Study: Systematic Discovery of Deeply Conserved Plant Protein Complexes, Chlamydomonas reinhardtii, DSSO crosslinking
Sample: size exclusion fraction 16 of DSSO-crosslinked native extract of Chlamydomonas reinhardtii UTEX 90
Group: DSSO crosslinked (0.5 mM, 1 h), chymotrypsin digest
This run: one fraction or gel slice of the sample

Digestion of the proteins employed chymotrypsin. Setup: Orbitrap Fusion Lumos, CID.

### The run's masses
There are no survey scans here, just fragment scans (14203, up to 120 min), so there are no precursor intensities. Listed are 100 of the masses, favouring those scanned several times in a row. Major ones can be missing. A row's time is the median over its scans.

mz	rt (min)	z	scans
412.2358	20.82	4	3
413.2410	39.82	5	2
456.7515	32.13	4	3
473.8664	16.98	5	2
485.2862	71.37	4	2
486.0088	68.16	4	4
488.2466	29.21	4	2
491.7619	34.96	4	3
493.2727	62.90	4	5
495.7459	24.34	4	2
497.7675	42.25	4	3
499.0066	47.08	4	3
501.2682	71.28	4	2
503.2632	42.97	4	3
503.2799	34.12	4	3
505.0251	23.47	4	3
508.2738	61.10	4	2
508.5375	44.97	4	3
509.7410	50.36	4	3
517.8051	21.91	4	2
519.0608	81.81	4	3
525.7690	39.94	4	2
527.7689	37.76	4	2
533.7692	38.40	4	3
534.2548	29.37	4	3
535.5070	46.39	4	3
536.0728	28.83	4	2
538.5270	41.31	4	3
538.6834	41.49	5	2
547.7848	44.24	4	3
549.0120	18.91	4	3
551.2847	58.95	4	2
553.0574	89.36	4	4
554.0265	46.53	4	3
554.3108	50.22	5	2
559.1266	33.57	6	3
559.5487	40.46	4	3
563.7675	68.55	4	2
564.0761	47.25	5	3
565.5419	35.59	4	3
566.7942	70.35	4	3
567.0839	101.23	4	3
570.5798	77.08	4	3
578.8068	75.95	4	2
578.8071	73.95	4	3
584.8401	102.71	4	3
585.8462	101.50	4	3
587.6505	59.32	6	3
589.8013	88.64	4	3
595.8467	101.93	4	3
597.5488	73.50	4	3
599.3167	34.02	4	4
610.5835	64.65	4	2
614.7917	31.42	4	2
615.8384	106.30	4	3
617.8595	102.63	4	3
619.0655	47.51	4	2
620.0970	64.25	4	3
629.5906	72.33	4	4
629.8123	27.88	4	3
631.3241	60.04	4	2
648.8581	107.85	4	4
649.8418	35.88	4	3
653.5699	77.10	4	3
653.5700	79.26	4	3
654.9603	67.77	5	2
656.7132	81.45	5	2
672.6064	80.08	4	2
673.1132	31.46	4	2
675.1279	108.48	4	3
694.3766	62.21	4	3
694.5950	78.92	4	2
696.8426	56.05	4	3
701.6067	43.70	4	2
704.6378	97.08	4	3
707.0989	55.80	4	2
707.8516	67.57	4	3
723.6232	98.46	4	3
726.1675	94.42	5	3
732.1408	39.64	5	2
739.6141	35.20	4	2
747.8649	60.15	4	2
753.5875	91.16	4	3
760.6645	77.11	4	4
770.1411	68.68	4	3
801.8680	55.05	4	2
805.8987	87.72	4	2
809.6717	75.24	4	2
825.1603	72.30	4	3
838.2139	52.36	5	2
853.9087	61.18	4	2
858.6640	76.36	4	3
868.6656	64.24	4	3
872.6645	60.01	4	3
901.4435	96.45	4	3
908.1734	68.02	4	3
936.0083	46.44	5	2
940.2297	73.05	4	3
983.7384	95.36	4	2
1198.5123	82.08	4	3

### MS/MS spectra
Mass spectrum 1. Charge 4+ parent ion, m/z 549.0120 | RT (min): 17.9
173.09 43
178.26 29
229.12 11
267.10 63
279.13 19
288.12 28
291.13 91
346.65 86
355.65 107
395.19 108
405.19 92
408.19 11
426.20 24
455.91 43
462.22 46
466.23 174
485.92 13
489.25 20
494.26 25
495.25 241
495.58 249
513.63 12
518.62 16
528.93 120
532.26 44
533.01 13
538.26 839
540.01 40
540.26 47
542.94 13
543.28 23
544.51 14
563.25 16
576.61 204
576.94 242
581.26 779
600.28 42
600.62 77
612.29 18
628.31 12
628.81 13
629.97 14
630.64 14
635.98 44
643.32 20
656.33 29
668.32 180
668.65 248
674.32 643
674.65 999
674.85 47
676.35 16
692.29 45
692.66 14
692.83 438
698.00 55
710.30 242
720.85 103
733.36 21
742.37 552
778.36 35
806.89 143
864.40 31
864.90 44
Suggested sequence: TADAAAAC[Carbamidomethyl]KRPAAEVEDAKTM[Oxidation], probability 99%
Source protein: Fe-assimilating protein 1 (h43, Q9LD42)
Fragment ions: b2 at 173.09, int EV at 229.12, y2 at 267.10, b3 at 288.12, y5²⁺ at 291.13, y6-H2O²⁺ at 346.65, y6²⁺ at 355.65, y3 at 395.19, y7²⁺ at 405.19, b14³⁺ at 462.22, y4 at 466.23, b15³⁺ at 495.25, b15³⁺ iso1 at 495.58, precursor-CH4SO⁴⁺ at 533.01, b16³⁺ at 538.26, precursor-H2O⁴⁺ at 544.51, y5-H2O at 563.25, b17³⁺ at 576.61, b17³⁺ iso1 at 576.94, y5 at 581.26, b18³⁺ at 600.28, b18³⁺ iso1 at 600.62, y17³⁺ at 612.29, b13²⁺ at 628.31, b13²⁺ iso1 at 628.81, y18³⁺ at 635.98, y19³⁺ at 674.32, y19³⁺ iso1 at 674.65, y6-H2O at 692.29, b14²⁺ at 692.83, y20³⁺ at 698.00, y6 at 710.30, b15-H2O²⁺ at 733.36, b15²⁺ at 742.37, b16²⁺ at 806.89, b17²⁺ at 864.40, b17²⁺ iso1 at 864.90

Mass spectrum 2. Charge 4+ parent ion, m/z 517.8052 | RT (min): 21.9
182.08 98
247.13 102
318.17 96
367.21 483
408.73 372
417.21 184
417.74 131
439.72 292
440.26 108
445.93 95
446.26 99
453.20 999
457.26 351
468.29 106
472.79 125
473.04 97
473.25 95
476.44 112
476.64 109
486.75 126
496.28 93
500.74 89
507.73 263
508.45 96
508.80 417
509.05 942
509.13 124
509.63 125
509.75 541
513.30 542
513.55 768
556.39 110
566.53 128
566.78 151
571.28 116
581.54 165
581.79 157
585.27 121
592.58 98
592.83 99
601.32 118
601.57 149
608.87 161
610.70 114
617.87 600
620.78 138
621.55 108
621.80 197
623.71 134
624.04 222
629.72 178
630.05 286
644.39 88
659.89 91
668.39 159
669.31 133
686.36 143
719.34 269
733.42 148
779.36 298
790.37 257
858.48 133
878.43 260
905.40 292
Suggested sequence: HTKSNAVRIVKTPGGKLVY, probability 90%
Source protein: Uncharacterized protein (CHLRE_16g661050v5, A8J8P4)
Fragment ions: y1 at 182.08, y8-H2O²⁺ at 408.73, y8²⁺ at 417.74, b12³⁺ at 445.93, b12³⁺ iso1 at 446.26, precursor-H2O⁴⁺ at 513.30, precursor-NH3⁴⁺ at 513.55, b11-H2O²⁺ at 608.87, y17³⁺ at 610.70, b11²⁺ at 617.87, b18³⁺ at 629.72, b18³⁺ iso1 at 630.05, y18³⁺ at 644.39, b12²⁺ at 668.39, y7 at 733.42

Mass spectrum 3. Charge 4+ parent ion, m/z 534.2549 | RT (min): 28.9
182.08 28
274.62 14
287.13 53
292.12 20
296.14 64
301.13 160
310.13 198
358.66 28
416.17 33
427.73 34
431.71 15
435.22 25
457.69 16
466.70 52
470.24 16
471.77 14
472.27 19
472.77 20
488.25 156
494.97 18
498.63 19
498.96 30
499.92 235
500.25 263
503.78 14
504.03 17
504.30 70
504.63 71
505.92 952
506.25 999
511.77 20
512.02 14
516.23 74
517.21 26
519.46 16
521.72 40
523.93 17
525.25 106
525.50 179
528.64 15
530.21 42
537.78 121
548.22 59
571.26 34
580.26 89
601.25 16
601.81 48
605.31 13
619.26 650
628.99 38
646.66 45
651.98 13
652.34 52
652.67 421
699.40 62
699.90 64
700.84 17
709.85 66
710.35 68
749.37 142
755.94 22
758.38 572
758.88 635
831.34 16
Suggested sequence: C[Carbamidomethyl]RSGSAPDTQVISDNVKHY, probability 99%
Source protein: proteasome endopeptidase complex (CHLRE_12g531100v5, A8IVY4)
Fragment ions: y1 at 182.08, b5²⁺ at 274.62, b6-H2O²⁺ at 301.13, b6²⁺ at 310.13, b7²⁺ at 358.66, b8²⁺ at 416.17, y7²⁺ at 431.71, y11³⁺ at 435.22, b9-H2O²⁺ at 457.69, b9²⁺ at 466.70, y8²⁺ at 488.25, y13³⁺ at 505.92, y13³⁺ iso1 at 506.25, b10-H2O²⁺ at 521.72, b5-H2O at 530.21, y9²⁺ at 537.78, b5 at 548.22, b11-H2O²⁺ at 571.26, b11²⁺ at 580.26, b6-H2O at 601.25, y10²⁺ at 601.81, b6 at 619.26, y11²⁺ at 652.34, y12-H2O²⁺ at 700.84, y12²⁺ at 709.85, y12²⁺ iso1 at 710.35, y13-H2O²⁺ at 749.37, y13²⁺ at 758.38, y13²⁺ iso1 at 758.88, b8 at 831.34

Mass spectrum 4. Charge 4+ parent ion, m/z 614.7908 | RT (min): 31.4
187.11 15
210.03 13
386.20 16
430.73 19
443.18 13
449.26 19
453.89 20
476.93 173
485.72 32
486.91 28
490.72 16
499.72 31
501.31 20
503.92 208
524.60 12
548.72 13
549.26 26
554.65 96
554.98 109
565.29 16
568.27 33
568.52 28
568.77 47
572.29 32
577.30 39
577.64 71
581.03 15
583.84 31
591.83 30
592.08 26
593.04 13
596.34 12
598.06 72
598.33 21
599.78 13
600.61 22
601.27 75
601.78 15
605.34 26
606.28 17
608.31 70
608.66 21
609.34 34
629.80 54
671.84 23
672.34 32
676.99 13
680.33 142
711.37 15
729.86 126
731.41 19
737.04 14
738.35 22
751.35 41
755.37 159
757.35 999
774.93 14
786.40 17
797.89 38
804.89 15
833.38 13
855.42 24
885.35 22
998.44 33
Suggested sequence: SVGGEHSC[Carbamidomethyl]AIVTDSAGKAHVKC[Carbamidomethyl]W, probability 90%
Source protein: Regulator of chromosome condensation (CHLRE_08g370900v5, A0A2K3DH76)
Fragment ions: b2 at 187.11, b9²⁺ at 443.18, y12³⁺ at 453.89, y13³⁺ at 486.91, b10-H2O²⁺ at 490.72, b10²⁺ at 499.72, y14³⁺ at 524.60, b11²⁺ at 549.26, y21⁴⁺ at 568.27, y21⁴⁺ iso1 at 568.52, y21⁴⁺ iso2 at 568.77, y10²⁺ at 572.29, y22⁴⁺ at 593.04, b12²⁺ at 599.78, y11²⁺ at 629.80, y12²⁺ at 680.33, y13²⁺ at 729.86, y20³⁺ at 738.35, b22³⁺ at 751.35, y21³⁺ at 757.35, y14²⁺ at 786.40, b9 at 885.35, b10 at 998.44

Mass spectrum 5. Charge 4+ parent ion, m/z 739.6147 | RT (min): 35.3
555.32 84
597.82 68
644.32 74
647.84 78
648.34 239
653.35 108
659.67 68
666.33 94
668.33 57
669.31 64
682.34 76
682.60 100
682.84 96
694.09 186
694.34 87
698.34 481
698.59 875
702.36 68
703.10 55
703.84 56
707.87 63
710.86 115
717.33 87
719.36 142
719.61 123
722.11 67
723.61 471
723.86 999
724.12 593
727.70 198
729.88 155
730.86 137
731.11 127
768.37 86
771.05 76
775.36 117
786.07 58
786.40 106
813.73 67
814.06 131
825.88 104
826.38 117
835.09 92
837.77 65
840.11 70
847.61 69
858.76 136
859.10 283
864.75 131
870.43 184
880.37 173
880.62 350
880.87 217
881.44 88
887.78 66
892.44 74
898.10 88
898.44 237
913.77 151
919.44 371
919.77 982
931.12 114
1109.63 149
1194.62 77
Suggested sequence: AKM[Oxidation]AVEETRM[Oxidation]GVAEDKVVKNHFASEF, probability 99%
Source protein: alcohol dehydrogenase (adhE, Q1RS84)
Fragment ions: y11²⁺ at 653.35, b18³⁺ at 659.67, b12²⁺ at 668.33, b19³⁺ at 702.36, b13²⁺ at 703.84, y12²⁺ at 710.86, precursor-CH4SO⁴⁺ at 723.61, precursor-CH4SO⁴⁺ iso1 at 723.86, precursor-CH4SO⁴⁺ iso2 at 724.12, y19³⁺ at 727.70, b14²⁺ at 768.37, b7 at 775.36, b21³⁺ at 786.07, b21³⁺ iso1 at 786.40, y21³⁺ at 813.73, y21³⁺ iso1 at 814.06, b15²⁺ at 825.88, b15²⁺ iso1 at 826.38, b22³⁺ at 835.09, b23³⁺ at 858.76, b23³⁺ iso1 at 859.10, y23³⁺ at 870.43, b24³⁺ at 887.78, y24³⁺ at 919.44, y24³⁺ iso1 at 919.77

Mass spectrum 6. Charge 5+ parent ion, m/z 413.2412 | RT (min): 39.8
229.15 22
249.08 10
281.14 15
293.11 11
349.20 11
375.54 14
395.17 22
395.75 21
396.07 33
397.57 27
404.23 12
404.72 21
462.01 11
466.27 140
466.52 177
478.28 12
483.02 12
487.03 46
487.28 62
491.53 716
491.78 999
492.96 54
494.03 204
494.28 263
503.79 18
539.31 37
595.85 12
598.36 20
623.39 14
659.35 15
Suggested sequence: VTRTQGTKIASEALKGRVF, probability 90%
Source protein: Small ribosomal subunit protein eS1 (CHLREDRAFT_168484, A8HS48)
Fragment ions: y7²⁺ at 395.75, y11³⁺ at 397.57, y3-NH3 at 404.23, y4 at 478.28, y14³⁺ at 492.96, y9²⁺ at 503.79, y10²⁺ at 539.31, y11²⁺ at 595.85

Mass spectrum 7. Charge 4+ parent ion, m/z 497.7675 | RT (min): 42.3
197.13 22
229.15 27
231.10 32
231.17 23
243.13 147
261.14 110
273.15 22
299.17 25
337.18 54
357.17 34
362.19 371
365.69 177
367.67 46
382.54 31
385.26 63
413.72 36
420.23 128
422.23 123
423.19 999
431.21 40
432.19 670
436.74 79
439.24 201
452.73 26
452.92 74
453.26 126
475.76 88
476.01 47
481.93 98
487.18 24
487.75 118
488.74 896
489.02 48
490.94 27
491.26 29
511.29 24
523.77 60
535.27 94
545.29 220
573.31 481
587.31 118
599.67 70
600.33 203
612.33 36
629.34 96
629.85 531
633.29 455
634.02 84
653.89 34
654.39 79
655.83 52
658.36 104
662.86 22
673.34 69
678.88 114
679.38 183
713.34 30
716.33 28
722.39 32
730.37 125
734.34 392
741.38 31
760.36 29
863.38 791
Suggested sequence: FRVREGDSVVIGQC[Carbamidomethyl]RPL, probability 90%
Source protein: Small ribosomal subunit protein uS17 N-terminal domain-containing protein (CHLRE_12g514500v5, A8JHC3)
Fragment ions: y2 at 229.15, y4²⁺ at 273.15, int IGQ at 299.17, y5²⁺ at 337.18, y6-NH3²⁺ at 357.17, y6²⁺ at 365.69, b10³⁺ at 382.54, y3 at 385.26, y7-NH3²⁺ at 413.72, b11³⁺ at 420.23, y7²⁺ at 422.23, b12³⁺ at 439.24, b13³⁺ at 481.93, b9²⁺ at 523.77, b14³⁺ at 535.27, y4 at 545.29, b10²⁺ at 573.31, b15³⁺ at 587.31, b11²⁺ at 629.85, b12²⁺ at 658.36, y5 at 673.34, y6-NH3 at 713.34, b13²⁺ at 722.39, y6 at 730.37

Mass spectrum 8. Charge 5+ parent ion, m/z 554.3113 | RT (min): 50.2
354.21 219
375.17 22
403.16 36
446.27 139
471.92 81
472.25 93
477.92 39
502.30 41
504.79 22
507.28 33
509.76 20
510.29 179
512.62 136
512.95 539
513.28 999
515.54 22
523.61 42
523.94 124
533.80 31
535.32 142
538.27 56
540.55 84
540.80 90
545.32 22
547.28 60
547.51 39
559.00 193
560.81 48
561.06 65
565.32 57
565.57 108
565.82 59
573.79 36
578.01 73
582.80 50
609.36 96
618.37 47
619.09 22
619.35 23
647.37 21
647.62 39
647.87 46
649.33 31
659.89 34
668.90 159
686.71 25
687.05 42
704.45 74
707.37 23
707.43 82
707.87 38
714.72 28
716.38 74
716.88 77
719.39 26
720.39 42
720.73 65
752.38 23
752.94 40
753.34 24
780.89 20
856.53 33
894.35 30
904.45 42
Suggested sequence: KAKRHTPGFIVTPAVAGPNDTVSKLY, probability 90%
Source protein: Inosine-5'-monophosphate dehydrogenase (CHLRE_14g614300v5, A8JAP7)
Fragment ions: b12³⁺ at 446.27, b14³⁺ at 502.30, y9-H2O²⁺ at 509.76, y4 at 510.29, b15³⁺ at 535.32, y10-H2O²⁺ at 538.27, y10²⁺ at 547.28, b16³⁺ at 559.00, y11-H2O²⁺ at 573.79, b17³⁺ at 578.01, y11²⁺ at 582.80, y5 at 609.36, b11²⁺ at 618.37, b12-H2O²⁺ at 659.89, b12²⁺ at 668.90, b20³⁺ at 686.71, b20³⁺ iso1 at 687.05, y14-H2O²⁺ at 707.37, y14-NH3²⁺ at 707.87, y14²⁺ at 716.38, y14²⁺ iso1 at 716.88, b21³⁺ at 720.39, b21³⁺ iso1 at 720.73, b14²⁺ at 752.94

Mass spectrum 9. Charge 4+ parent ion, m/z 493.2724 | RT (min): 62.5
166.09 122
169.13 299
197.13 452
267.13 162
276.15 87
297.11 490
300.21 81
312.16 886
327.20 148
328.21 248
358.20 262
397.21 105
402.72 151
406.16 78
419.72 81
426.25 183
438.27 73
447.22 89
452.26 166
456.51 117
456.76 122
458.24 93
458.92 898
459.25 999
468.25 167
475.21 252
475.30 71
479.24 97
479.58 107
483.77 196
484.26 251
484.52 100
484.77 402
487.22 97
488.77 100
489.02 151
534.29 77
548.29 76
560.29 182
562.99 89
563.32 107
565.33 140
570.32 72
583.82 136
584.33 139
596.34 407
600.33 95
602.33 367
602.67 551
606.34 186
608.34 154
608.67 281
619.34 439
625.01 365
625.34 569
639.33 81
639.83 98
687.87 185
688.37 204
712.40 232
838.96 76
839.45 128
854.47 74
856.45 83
Suggested sequence: PGELAKHAVSEGTKAVTKF, probability 99%
Source protein: Histone H2B.3 (P54346) (or a close relative)
Fragment ions: y1 at 166.09, b7-H2O²⁺ at 358.20, b4 at 397.21, b8²⁺ at 402.72, y8²⁺ at 426.25, b9²⁺ at 452.26, y13³⁺ at 458.92, y13³⁺ iso1 at 459.25, b5 at 468.25, precursor-H2O⁴⁺ at 488.77, precursor-NH3⁴⁺ at 489.02, y10²⁺ at 534.29, b11²⁺ at 560.29, y16³⁺ at 562.99, y16³⁺ iso1 at 563.32, y5 at 565.33, y11²⁺ at 583.82, y11²⁺ iso1 at 584.33, b6 at 596.34, b18³⁺ at 602.33, b18³⁺ iso1 at 602.67, y12²⁺ at 619.34, y18³⁺ at 625.01, y18³⁺ iso1 at 625.34, b13²⁺ at 639.33, b13²⁺ iso1 at 639.83, y13²⁺ at 687.87, y13²⁺ iso1 at 688.37, b17²⁺ at 838.96, b17²⁺ iso1 at 839.45

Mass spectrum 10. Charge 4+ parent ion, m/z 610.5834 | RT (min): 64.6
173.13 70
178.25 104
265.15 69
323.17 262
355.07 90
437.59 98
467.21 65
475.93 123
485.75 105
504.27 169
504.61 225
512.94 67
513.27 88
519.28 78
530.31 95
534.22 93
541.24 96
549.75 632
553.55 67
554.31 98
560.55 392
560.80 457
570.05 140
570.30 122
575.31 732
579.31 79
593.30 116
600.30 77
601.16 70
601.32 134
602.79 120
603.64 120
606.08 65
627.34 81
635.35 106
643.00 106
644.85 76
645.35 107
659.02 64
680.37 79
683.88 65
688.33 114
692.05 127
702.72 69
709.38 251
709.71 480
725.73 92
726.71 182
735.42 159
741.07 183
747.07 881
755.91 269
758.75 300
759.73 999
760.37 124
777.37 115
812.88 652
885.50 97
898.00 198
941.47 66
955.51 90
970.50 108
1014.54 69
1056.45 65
Suggested sequence: SIISIKQDEDKIVPIDDHKVF, probability 99%
Source protein: Proteasome subunit beta (CHLRE_14g610950v5, A8JAI8)
Fragment ions: a2 at 173.13, y2 at 265.15, y5²⁺ at 323.17, y11³⁺ at 437.59, y12³⁺ at 475.93, y8²⁺ at 485.75, y4 at 530.31, y19⁴⁺ at 560.55, y19⁴⁺ iso1 at 560.80, precursor-H2O⁴⁺ at 606.08, y17³⁺ at 680.37, y18³⁺ at 709.38, y18³⁺ iso1 at 709.71, b19³⁺ at 725.73, b13²⁺ at 735.42, y19³⁺ at 747.07, b20³⁺ at 758.75, y6 at 760.37, b8 at 885.50, b16²⁺ at 898.00, b17²⁺ at 955.51, y8 at 970.50, b9 at 1014.54

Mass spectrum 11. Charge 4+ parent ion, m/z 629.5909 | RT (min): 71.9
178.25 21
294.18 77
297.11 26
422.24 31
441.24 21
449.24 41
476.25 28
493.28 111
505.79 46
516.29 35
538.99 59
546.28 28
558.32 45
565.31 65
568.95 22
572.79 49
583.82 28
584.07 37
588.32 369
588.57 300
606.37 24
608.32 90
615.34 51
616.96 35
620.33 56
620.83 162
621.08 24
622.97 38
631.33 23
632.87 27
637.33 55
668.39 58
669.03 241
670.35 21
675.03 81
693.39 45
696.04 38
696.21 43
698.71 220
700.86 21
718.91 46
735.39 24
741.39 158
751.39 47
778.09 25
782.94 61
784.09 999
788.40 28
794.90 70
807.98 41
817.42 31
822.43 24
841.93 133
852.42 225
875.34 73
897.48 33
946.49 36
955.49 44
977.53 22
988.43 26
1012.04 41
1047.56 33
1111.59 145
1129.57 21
Suggested sequence: KAAAPDALIAKVDATQEESLAQKF, probability 90%
Source protein: Protein disulfide-isomerase (PDI, O48949)
Fragment ions: y2 at 294.18, y3 at 422.24, y4 at 493.28, b17³⁺ at 565.31, y5 at 606.37, b18³⁺ at 608.32, b13²⁺ at 632.87, b19³⁺ at 637.33, b14²⁺ at 668.39, b20³⁺ at 675.03, y6 at 693.39, b21³⁺ at 698.71, b15²⁺ at 718.91, b22³⁺ at 741.39, b16²⁺ at 782.94, b23³⁺ at 784.09, y7 at 822.43, b19-H2O²⁺ at 946.49, b19²⁺ at 955.49, b20²⁺ at 1012.04, b21²⁺ at 1047.56, b22²⁺ at 1111.59

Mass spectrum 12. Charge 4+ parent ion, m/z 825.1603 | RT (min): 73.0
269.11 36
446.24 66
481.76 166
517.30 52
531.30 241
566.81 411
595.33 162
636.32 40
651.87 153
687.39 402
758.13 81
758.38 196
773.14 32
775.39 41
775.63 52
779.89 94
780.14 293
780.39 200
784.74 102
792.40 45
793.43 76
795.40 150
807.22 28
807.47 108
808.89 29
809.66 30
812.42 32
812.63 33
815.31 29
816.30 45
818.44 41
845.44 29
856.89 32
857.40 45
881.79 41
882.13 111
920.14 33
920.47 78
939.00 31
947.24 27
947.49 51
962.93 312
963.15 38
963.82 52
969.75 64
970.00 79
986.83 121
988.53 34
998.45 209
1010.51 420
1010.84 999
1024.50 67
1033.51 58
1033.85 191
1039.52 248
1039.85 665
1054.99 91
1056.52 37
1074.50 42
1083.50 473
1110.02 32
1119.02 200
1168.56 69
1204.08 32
Suggested sequence: NIDRHVGVAVAGLAPDGRM[Oxidation]VANRAWDEAASY, probability 95%
Source protein: Proteasome subunit alpha type-3 (CHLRE_14g619550v5, A8HP17)
Fragment ions: y2 at 269.11, b8²⁺ at 446.24, b9²⁺ at 481.76, b10²⁺ at 531.30, b11²⁺ at 566.81, b12²⁺ at 595.33, b5 at 636.32, b13²⁺ at 651.87, b14²⁺ at 687.39, b7-NH3 at 775.39, b16²⁺ at 793.43, y15²⁺ at 856.89, y15²⁺ iso1 at 857.40, b25³⁺ at 881.79, b25³⁺ iso1 at 882.13, b26³⁺ at 920.14, b26³⁺ iso1 at 920.47, y17²⁺ at 962.93, b27³⁺ at 963.15, b28³⁺ at 986.83, y18²⁺ at 998.45, b29³⁺ at 1010.51, b29³⁺ iso1 at 1010.84, b30³⁺ at 1039.52, b30³⁺ iso1 at 1039.85, y19²⁺ at 1054.99, y20-H2O²⁺ at 1074.50, y20²⁺ at 1083.50, y21-H2O²⁺ at 1110.02, y21²⁺ at 1119.02, y22²⁺ at 1168.56, y23²⁺ at 1204.08

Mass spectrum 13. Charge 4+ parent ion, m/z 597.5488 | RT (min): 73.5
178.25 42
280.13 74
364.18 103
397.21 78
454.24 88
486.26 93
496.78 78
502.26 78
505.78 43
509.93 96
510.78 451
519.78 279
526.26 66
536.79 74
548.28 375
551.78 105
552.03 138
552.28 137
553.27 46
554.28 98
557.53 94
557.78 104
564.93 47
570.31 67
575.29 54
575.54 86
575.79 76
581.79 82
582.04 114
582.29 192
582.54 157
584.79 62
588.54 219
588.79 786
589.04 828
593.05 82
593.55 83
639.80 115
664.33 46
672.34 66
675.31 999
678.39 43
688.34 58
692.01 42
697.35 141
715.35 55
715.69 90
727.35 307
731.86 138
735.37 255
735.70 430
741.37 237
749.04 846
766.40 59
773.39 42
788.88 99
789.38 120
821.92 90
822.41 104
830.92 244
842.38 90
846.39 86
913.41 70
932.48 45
Suggested sequence: AATGKGPLDNLADHLADPNHVNF, probability 99%
Source protein: Chlorophyll a-b binding protein, chloroplastic (LhcI-7, Q75VY4)
Fragment ions: y2 at 280.13, y6²⁺ at 364.18, b9-H2O²⁺ at 397.21, b10-H2O²⁺ at 454.24, b11-H2O²⁺ at 510.78, b11²⁺ at 519.78, y14³⁺ at 526.26, b17³⁺ at 554.28, y10²⁺ at 582.29, precursor-H2O⁴⁺ at 593.05, y11²⁺ at 639.80, b14-H2O²⁺ at 672.34, y12²⁺ at 675.31, b8-H2O at 678.39, y20³⁺ at 715.35, y20³⁺ iso1 at 715.69, y6 at 727.35, y13²⁺ at 731.86, b22³⁺ at 741.37, y21³⁺ at 749.04, y14²⁺ at 788.88, y14²⁺ iso1 at 789.38, b17-H2O²⁺ at 821.92, b17-H2O²⁺ iso1 at 822.41, b17²⁺ at 830.92, y7 at 842.38, y15²⁺ at 846.39, y8 at 913.41

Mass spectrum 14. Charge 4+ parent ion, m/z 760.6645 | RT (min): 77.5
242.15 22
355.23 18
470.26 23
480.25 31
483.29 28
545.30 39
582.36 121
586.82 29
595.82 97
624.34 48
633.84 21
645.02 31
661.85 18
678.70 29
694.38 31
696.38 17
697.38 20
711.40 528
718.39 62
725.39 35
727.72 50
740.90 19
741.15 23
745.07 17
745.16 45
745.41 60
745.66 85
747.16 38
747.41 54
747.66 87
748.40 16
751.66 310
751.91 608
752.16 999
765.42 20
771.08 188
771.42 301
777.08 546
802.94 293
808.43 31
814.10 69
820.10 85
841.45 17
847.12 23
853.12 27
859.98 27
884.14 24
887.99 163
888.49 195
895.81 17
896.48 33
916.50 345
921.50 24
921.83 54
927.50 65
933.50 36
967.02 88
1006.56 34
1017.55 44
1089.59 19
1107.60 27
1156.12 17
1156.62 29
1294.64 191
Suggested sequence: LQLQVEPPTTTGGIPATIEAVEKRKAEY, probability 90%
Source protein: Uncharacterized protein (CHLRE_11g478800v5, A0A2K3D8I4)
Fragment ions: b2 at 242.15, b3 at 355.23, int LQVE at 470.26, b4 at 483.29, b5 at 582.36, y18³⁺ at 645.02, y19³⁺ at 678.70, b6-NH3 at 694.38, b6 at 711.40, y13-H2O²⁺ at 745.41, y22³⁺ at 777.08, y14²⁺ at 802.94, y23³⁺ at 820.10, y24³⁺ at 853.12, y16²⁺ at 887.99, b8-NH3 at 888.49, y25³⁺ at 895.81, y17²⁺ at 916.50, y26³⁺ at 933.50, y18²⁺ at 967.02, b9 at 1006.56, y19²⁺ at 1017.55, b10-H2O at 1089.59, b10 at 1107.60, y22-H2O²⁺ at 1156.12, y22-NH3²⁺ at 1156.62

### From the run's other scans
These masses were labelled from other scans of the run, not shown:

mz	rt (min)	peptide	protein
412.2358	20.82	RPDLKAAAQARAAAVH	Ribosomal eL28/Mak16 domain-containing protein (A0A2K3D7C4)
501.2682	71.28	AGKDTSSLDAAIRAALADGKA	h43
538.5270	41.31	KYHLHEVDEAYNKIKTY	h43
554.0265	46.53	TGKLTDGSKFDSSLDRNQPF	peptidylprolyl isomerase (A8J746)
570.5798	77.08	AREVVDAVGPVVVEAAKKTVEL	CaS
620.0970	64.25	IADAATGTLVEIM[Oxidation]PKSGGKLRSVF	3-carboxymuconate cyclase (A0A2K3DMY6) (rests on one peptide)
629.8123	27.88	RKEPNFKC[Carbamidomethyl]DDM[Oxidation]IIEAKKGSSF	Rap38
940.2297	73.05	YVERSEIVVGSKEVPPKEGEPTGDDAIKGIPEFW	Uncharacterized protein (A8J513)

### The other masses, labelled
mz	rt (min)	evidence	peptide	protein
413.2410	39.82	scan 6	VTRTQGTKIASEALKGRVF	CHLREDRAFT_168484
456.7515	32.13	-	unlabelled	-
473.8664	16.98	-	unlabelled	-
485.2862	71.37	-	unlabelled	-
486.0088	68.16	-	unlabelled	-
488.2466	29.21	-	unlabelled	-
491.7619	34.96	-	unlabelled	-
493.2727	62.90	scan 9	PGELAKHAVSEGTKAVTKF	Histone H2B.3 (P54346) (or a close relative)
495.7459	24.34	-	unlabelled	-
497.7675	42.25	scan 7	FRVREGDSVVIGQC[Carbamidomethyl]RPL	Small ribosomal subunit protein uS17 N-terminal domain-containing protein (A8JHC3)
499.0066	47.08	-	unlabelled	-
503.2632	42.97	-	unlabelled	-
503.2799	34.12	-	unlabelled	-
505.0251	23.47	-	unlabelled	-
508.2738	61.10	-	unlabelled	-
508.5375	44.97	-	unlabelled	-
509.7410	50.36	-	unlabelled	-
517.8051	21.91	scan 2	HTKSNAVRIVKTPGGKLVY	Uncharacterized protein (A8J8P4)
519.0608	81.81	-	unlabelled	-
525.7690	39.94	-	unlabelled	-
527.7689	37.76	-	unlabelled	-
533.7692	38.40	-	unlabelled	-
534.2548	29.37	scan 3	C[Carbamidomethyl]RSGSAPDTQVISDNVKHY	proteasome endopeptidase complex (A8IVY4)
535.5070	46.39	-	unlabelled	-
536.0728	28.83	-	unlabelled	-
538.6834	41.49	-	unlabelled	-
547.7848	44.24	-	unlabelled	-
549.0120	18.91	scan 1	TADAAAAC[Carbamidomethyl]KRPAAEVEDAKTM[Oxidation]	h43
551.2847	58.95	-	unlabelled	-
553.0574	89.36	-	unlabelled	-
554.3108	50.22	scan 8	KAKRHTPGFIVTPAVAGPNDTVSKLY	Inosine-5'-monophosphate dehydrogenase (A8JAP7)
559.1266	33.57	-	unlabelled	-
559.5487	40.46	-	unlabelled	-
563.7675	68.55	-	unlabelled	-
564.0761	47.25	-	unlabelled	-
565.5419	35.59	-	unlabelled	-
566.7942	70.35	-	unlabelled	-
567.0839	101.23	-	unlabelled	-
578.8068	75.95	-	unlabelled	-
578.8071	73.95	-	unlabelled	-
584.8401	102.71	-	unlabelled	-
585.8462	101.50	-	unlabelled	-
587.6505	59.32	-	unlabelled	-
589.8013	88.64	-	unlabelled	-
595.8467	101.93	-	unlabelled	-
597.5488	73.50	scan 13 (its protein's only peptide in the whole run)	AATGKGPLDNLADHLADPNHVNF	LhcI-7 (rests on one peptide)
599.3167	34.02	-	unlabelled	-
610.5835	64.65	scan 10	SIISIKQDEDKIVPIDDHKVF	Proteasome subunit beta (A8JAI8)
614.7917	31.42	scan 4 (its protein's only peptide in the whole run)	SVGGEHSC[Carbamidomethyl]AIVTDSAGKAHVKC[Carbamidomethyl]W	Regulator of chromosome condensation (A0A2K3DH76) (rests on one peptide)
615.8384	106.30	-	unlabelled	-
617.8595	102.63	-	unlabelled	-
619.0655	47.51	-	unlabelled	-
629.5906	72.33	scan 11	KAAAPDALIAKVDATQEESLAQKF	PDI
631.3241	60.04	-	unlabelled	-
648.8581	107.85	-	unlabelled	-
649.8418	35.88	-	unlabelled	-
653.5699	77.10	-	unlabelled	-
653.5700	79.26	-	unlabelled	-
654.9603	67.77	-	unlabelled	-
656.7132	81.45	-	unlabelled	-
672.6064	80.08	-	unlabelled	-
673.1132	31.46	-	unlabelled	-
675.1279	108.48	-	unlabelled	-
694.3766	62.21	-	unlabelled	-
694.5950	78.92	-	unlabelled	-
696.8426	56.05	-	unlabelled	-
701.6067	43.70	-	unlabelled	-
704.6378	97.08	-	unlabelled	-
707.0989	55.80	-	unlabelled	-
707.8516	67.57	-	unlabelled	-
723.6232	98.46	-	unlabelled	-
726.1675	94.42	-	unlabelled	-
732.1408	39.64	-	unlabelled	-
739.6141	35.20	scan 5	AKM[Oxidation]AVEETRM[Oxidation]GVAEDKVVKNHFASEF	adhE
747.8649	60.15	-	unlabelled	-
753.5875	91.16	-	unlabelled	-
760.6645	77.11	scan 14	LQLQVEPPTTTGGIPATIEAVEKRKAEY	Uncharacterized protein (A0A2K3D8I4)
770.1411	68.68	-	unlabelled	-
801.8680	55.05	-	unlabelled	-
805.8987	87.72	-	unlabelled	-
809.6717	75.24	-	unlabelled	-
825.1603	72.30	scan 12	NIDRHVGVAVAGLAPDGRM[Oxidation]VANRAWDEAASY	Proteasome subunit alpha type-3 (A8HP17)
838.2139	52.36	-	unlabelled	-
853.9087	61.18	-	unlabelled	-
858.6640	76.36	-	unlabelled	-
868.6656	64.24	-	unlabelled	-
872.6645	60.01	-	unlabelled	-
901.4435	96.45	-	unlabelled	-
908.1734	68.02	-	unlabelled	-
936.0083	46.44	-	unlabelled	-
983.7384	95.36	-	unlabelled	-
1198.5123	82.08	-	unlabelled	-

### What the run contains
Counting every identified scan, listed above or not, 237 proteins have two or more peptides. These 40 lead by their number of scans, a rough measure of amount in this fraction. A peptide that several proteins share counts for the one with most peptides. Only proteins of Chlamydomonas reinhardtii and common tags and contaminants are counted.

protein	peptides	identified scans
Fe-assimilating protein 1 (h43, Q9LD42)	20	61
Elongation factor Tu, chloroplastic (CHLRE_12g498600v5, A0A2K3D3E1)	17	27
Protein disulfide-isomerase (PDI, O48949)	14	23
Ribulose bisphosphate carboxylase large chain (rbcL, P00877)	13	18
Histone H2B.3 (P54346) (or a close relative)	8	17
Proteasome subunit alpha type-3 (CHLRE_14g619550v5, A8HP17)	11	16
Uncharacterized protein (CHLRE_06g261450v5, A8HXE1)	6	16
Inosine-5'-monophosphate dehydrogenase (CHLRE_14g614300v5, A8JAP7)	9	15
Elongation factor 3 (CHLRE_04g222700v5, A8ISZ1)	10	14
38 kDa ribosome-associated protein (Rap38, Q6Y682)	9	14
Proteasome subunit alpha type (CHLRE_17g724350v5, A8J6K9)	7	14
ATP synthase subunit alpha (atpA, Q96550)	10	12
Glyceraldehyde-3-phosphate dehydrogenase A, chloroplastic (GAPA, P50362)	8	12
Uncharacterized protein (CHLRE_11g478800v5, A0A2K3D8I4)	6	12
Uncharacterized protein (CHLRE_14g617900v5, A8HNX3)	9	11
3-oxoacyl-[acyl-carrier-protein] synthase (CHLRE_11g467723v5, A0A2K3D7U3)	8	11
proteasome endopeptidase complex (CHLRE_12g531100v5, A8IVY4)	7	11
Uncharacterized protein (CHLRE_09g388200v5, A8IZK3)	7	11
Calcium sensing receptor (CaS, Q75T33)	6	11
Proteasome subunit alpha type (CHLRE_01g030850v5, A8HQI6)	7	10
Proteasome subunit beta (CHLRE_14g610950v5, A8JAI8)	7	10
Large ribosomal subunit protein uL18 C-terminal eukaryotes domain-containing protein (CHLRE_14g621450v5, A8HP55)	6	10
Large ribosomal subunit protein bL28c (CHLRE_06g265800v5, A8HWS8)	6	10
Cyanobacterial aminoacyl-tRNA synthetase CAAD domain-containing protein (CHLRE_05g233950v5, A0A2K3DRS1)	5	10
Histone H2A (H2A-II, P50567)	8	9
Uncharacterized protein (CHLRE_06g269950v5, A8HW56)	8	9
superoxide dismutase (MSD3, A8J3M8)	7	9
Phosphoglycerate mutase (CHLRE_06g293150v5, A0A2K3DQE1)	5	9
Uncharacterized protein (CHLRE_13g568900v5, A8HS59)	5	9
Photosystem I reaction center subunit VI, chloroplastic (PSAH, P13352)	4	9
Proteasome subunit alpha type (CHLRE_10g418100v5, A8ID63)	4	9
Coatomer subunit alpha (CHLRE_13g565850v5, A0A2K3CZA0)	7	8
Heat shock protein 90B (HSP90B, A0A220IUF1)	6	8
Proteasome subunit beta (CHLRE_10g424400v5, A8ICB3)	5	8
Proteasome subunit alpha type (CHLRE_08g373250v5, A8JEW4)	5	8
Geranylgeranyl diphosphate reductase, chloroplastic (CHLRE_01g050950v5, A8HNE8)	4	8
Uncharacterized protein (CHLRE_09g416350v5, A8J513)	4	8
40S ribosomal protein S7 (CHLRE_12g498900v5, A8JGI9)	4	8
30S ribosomal protein S16, chloroplastic (CHLRE_12g494450v5, A8JDN8)	4	8
38 kDa RNA-binding protein (RB38, Q6EMK7)	6	7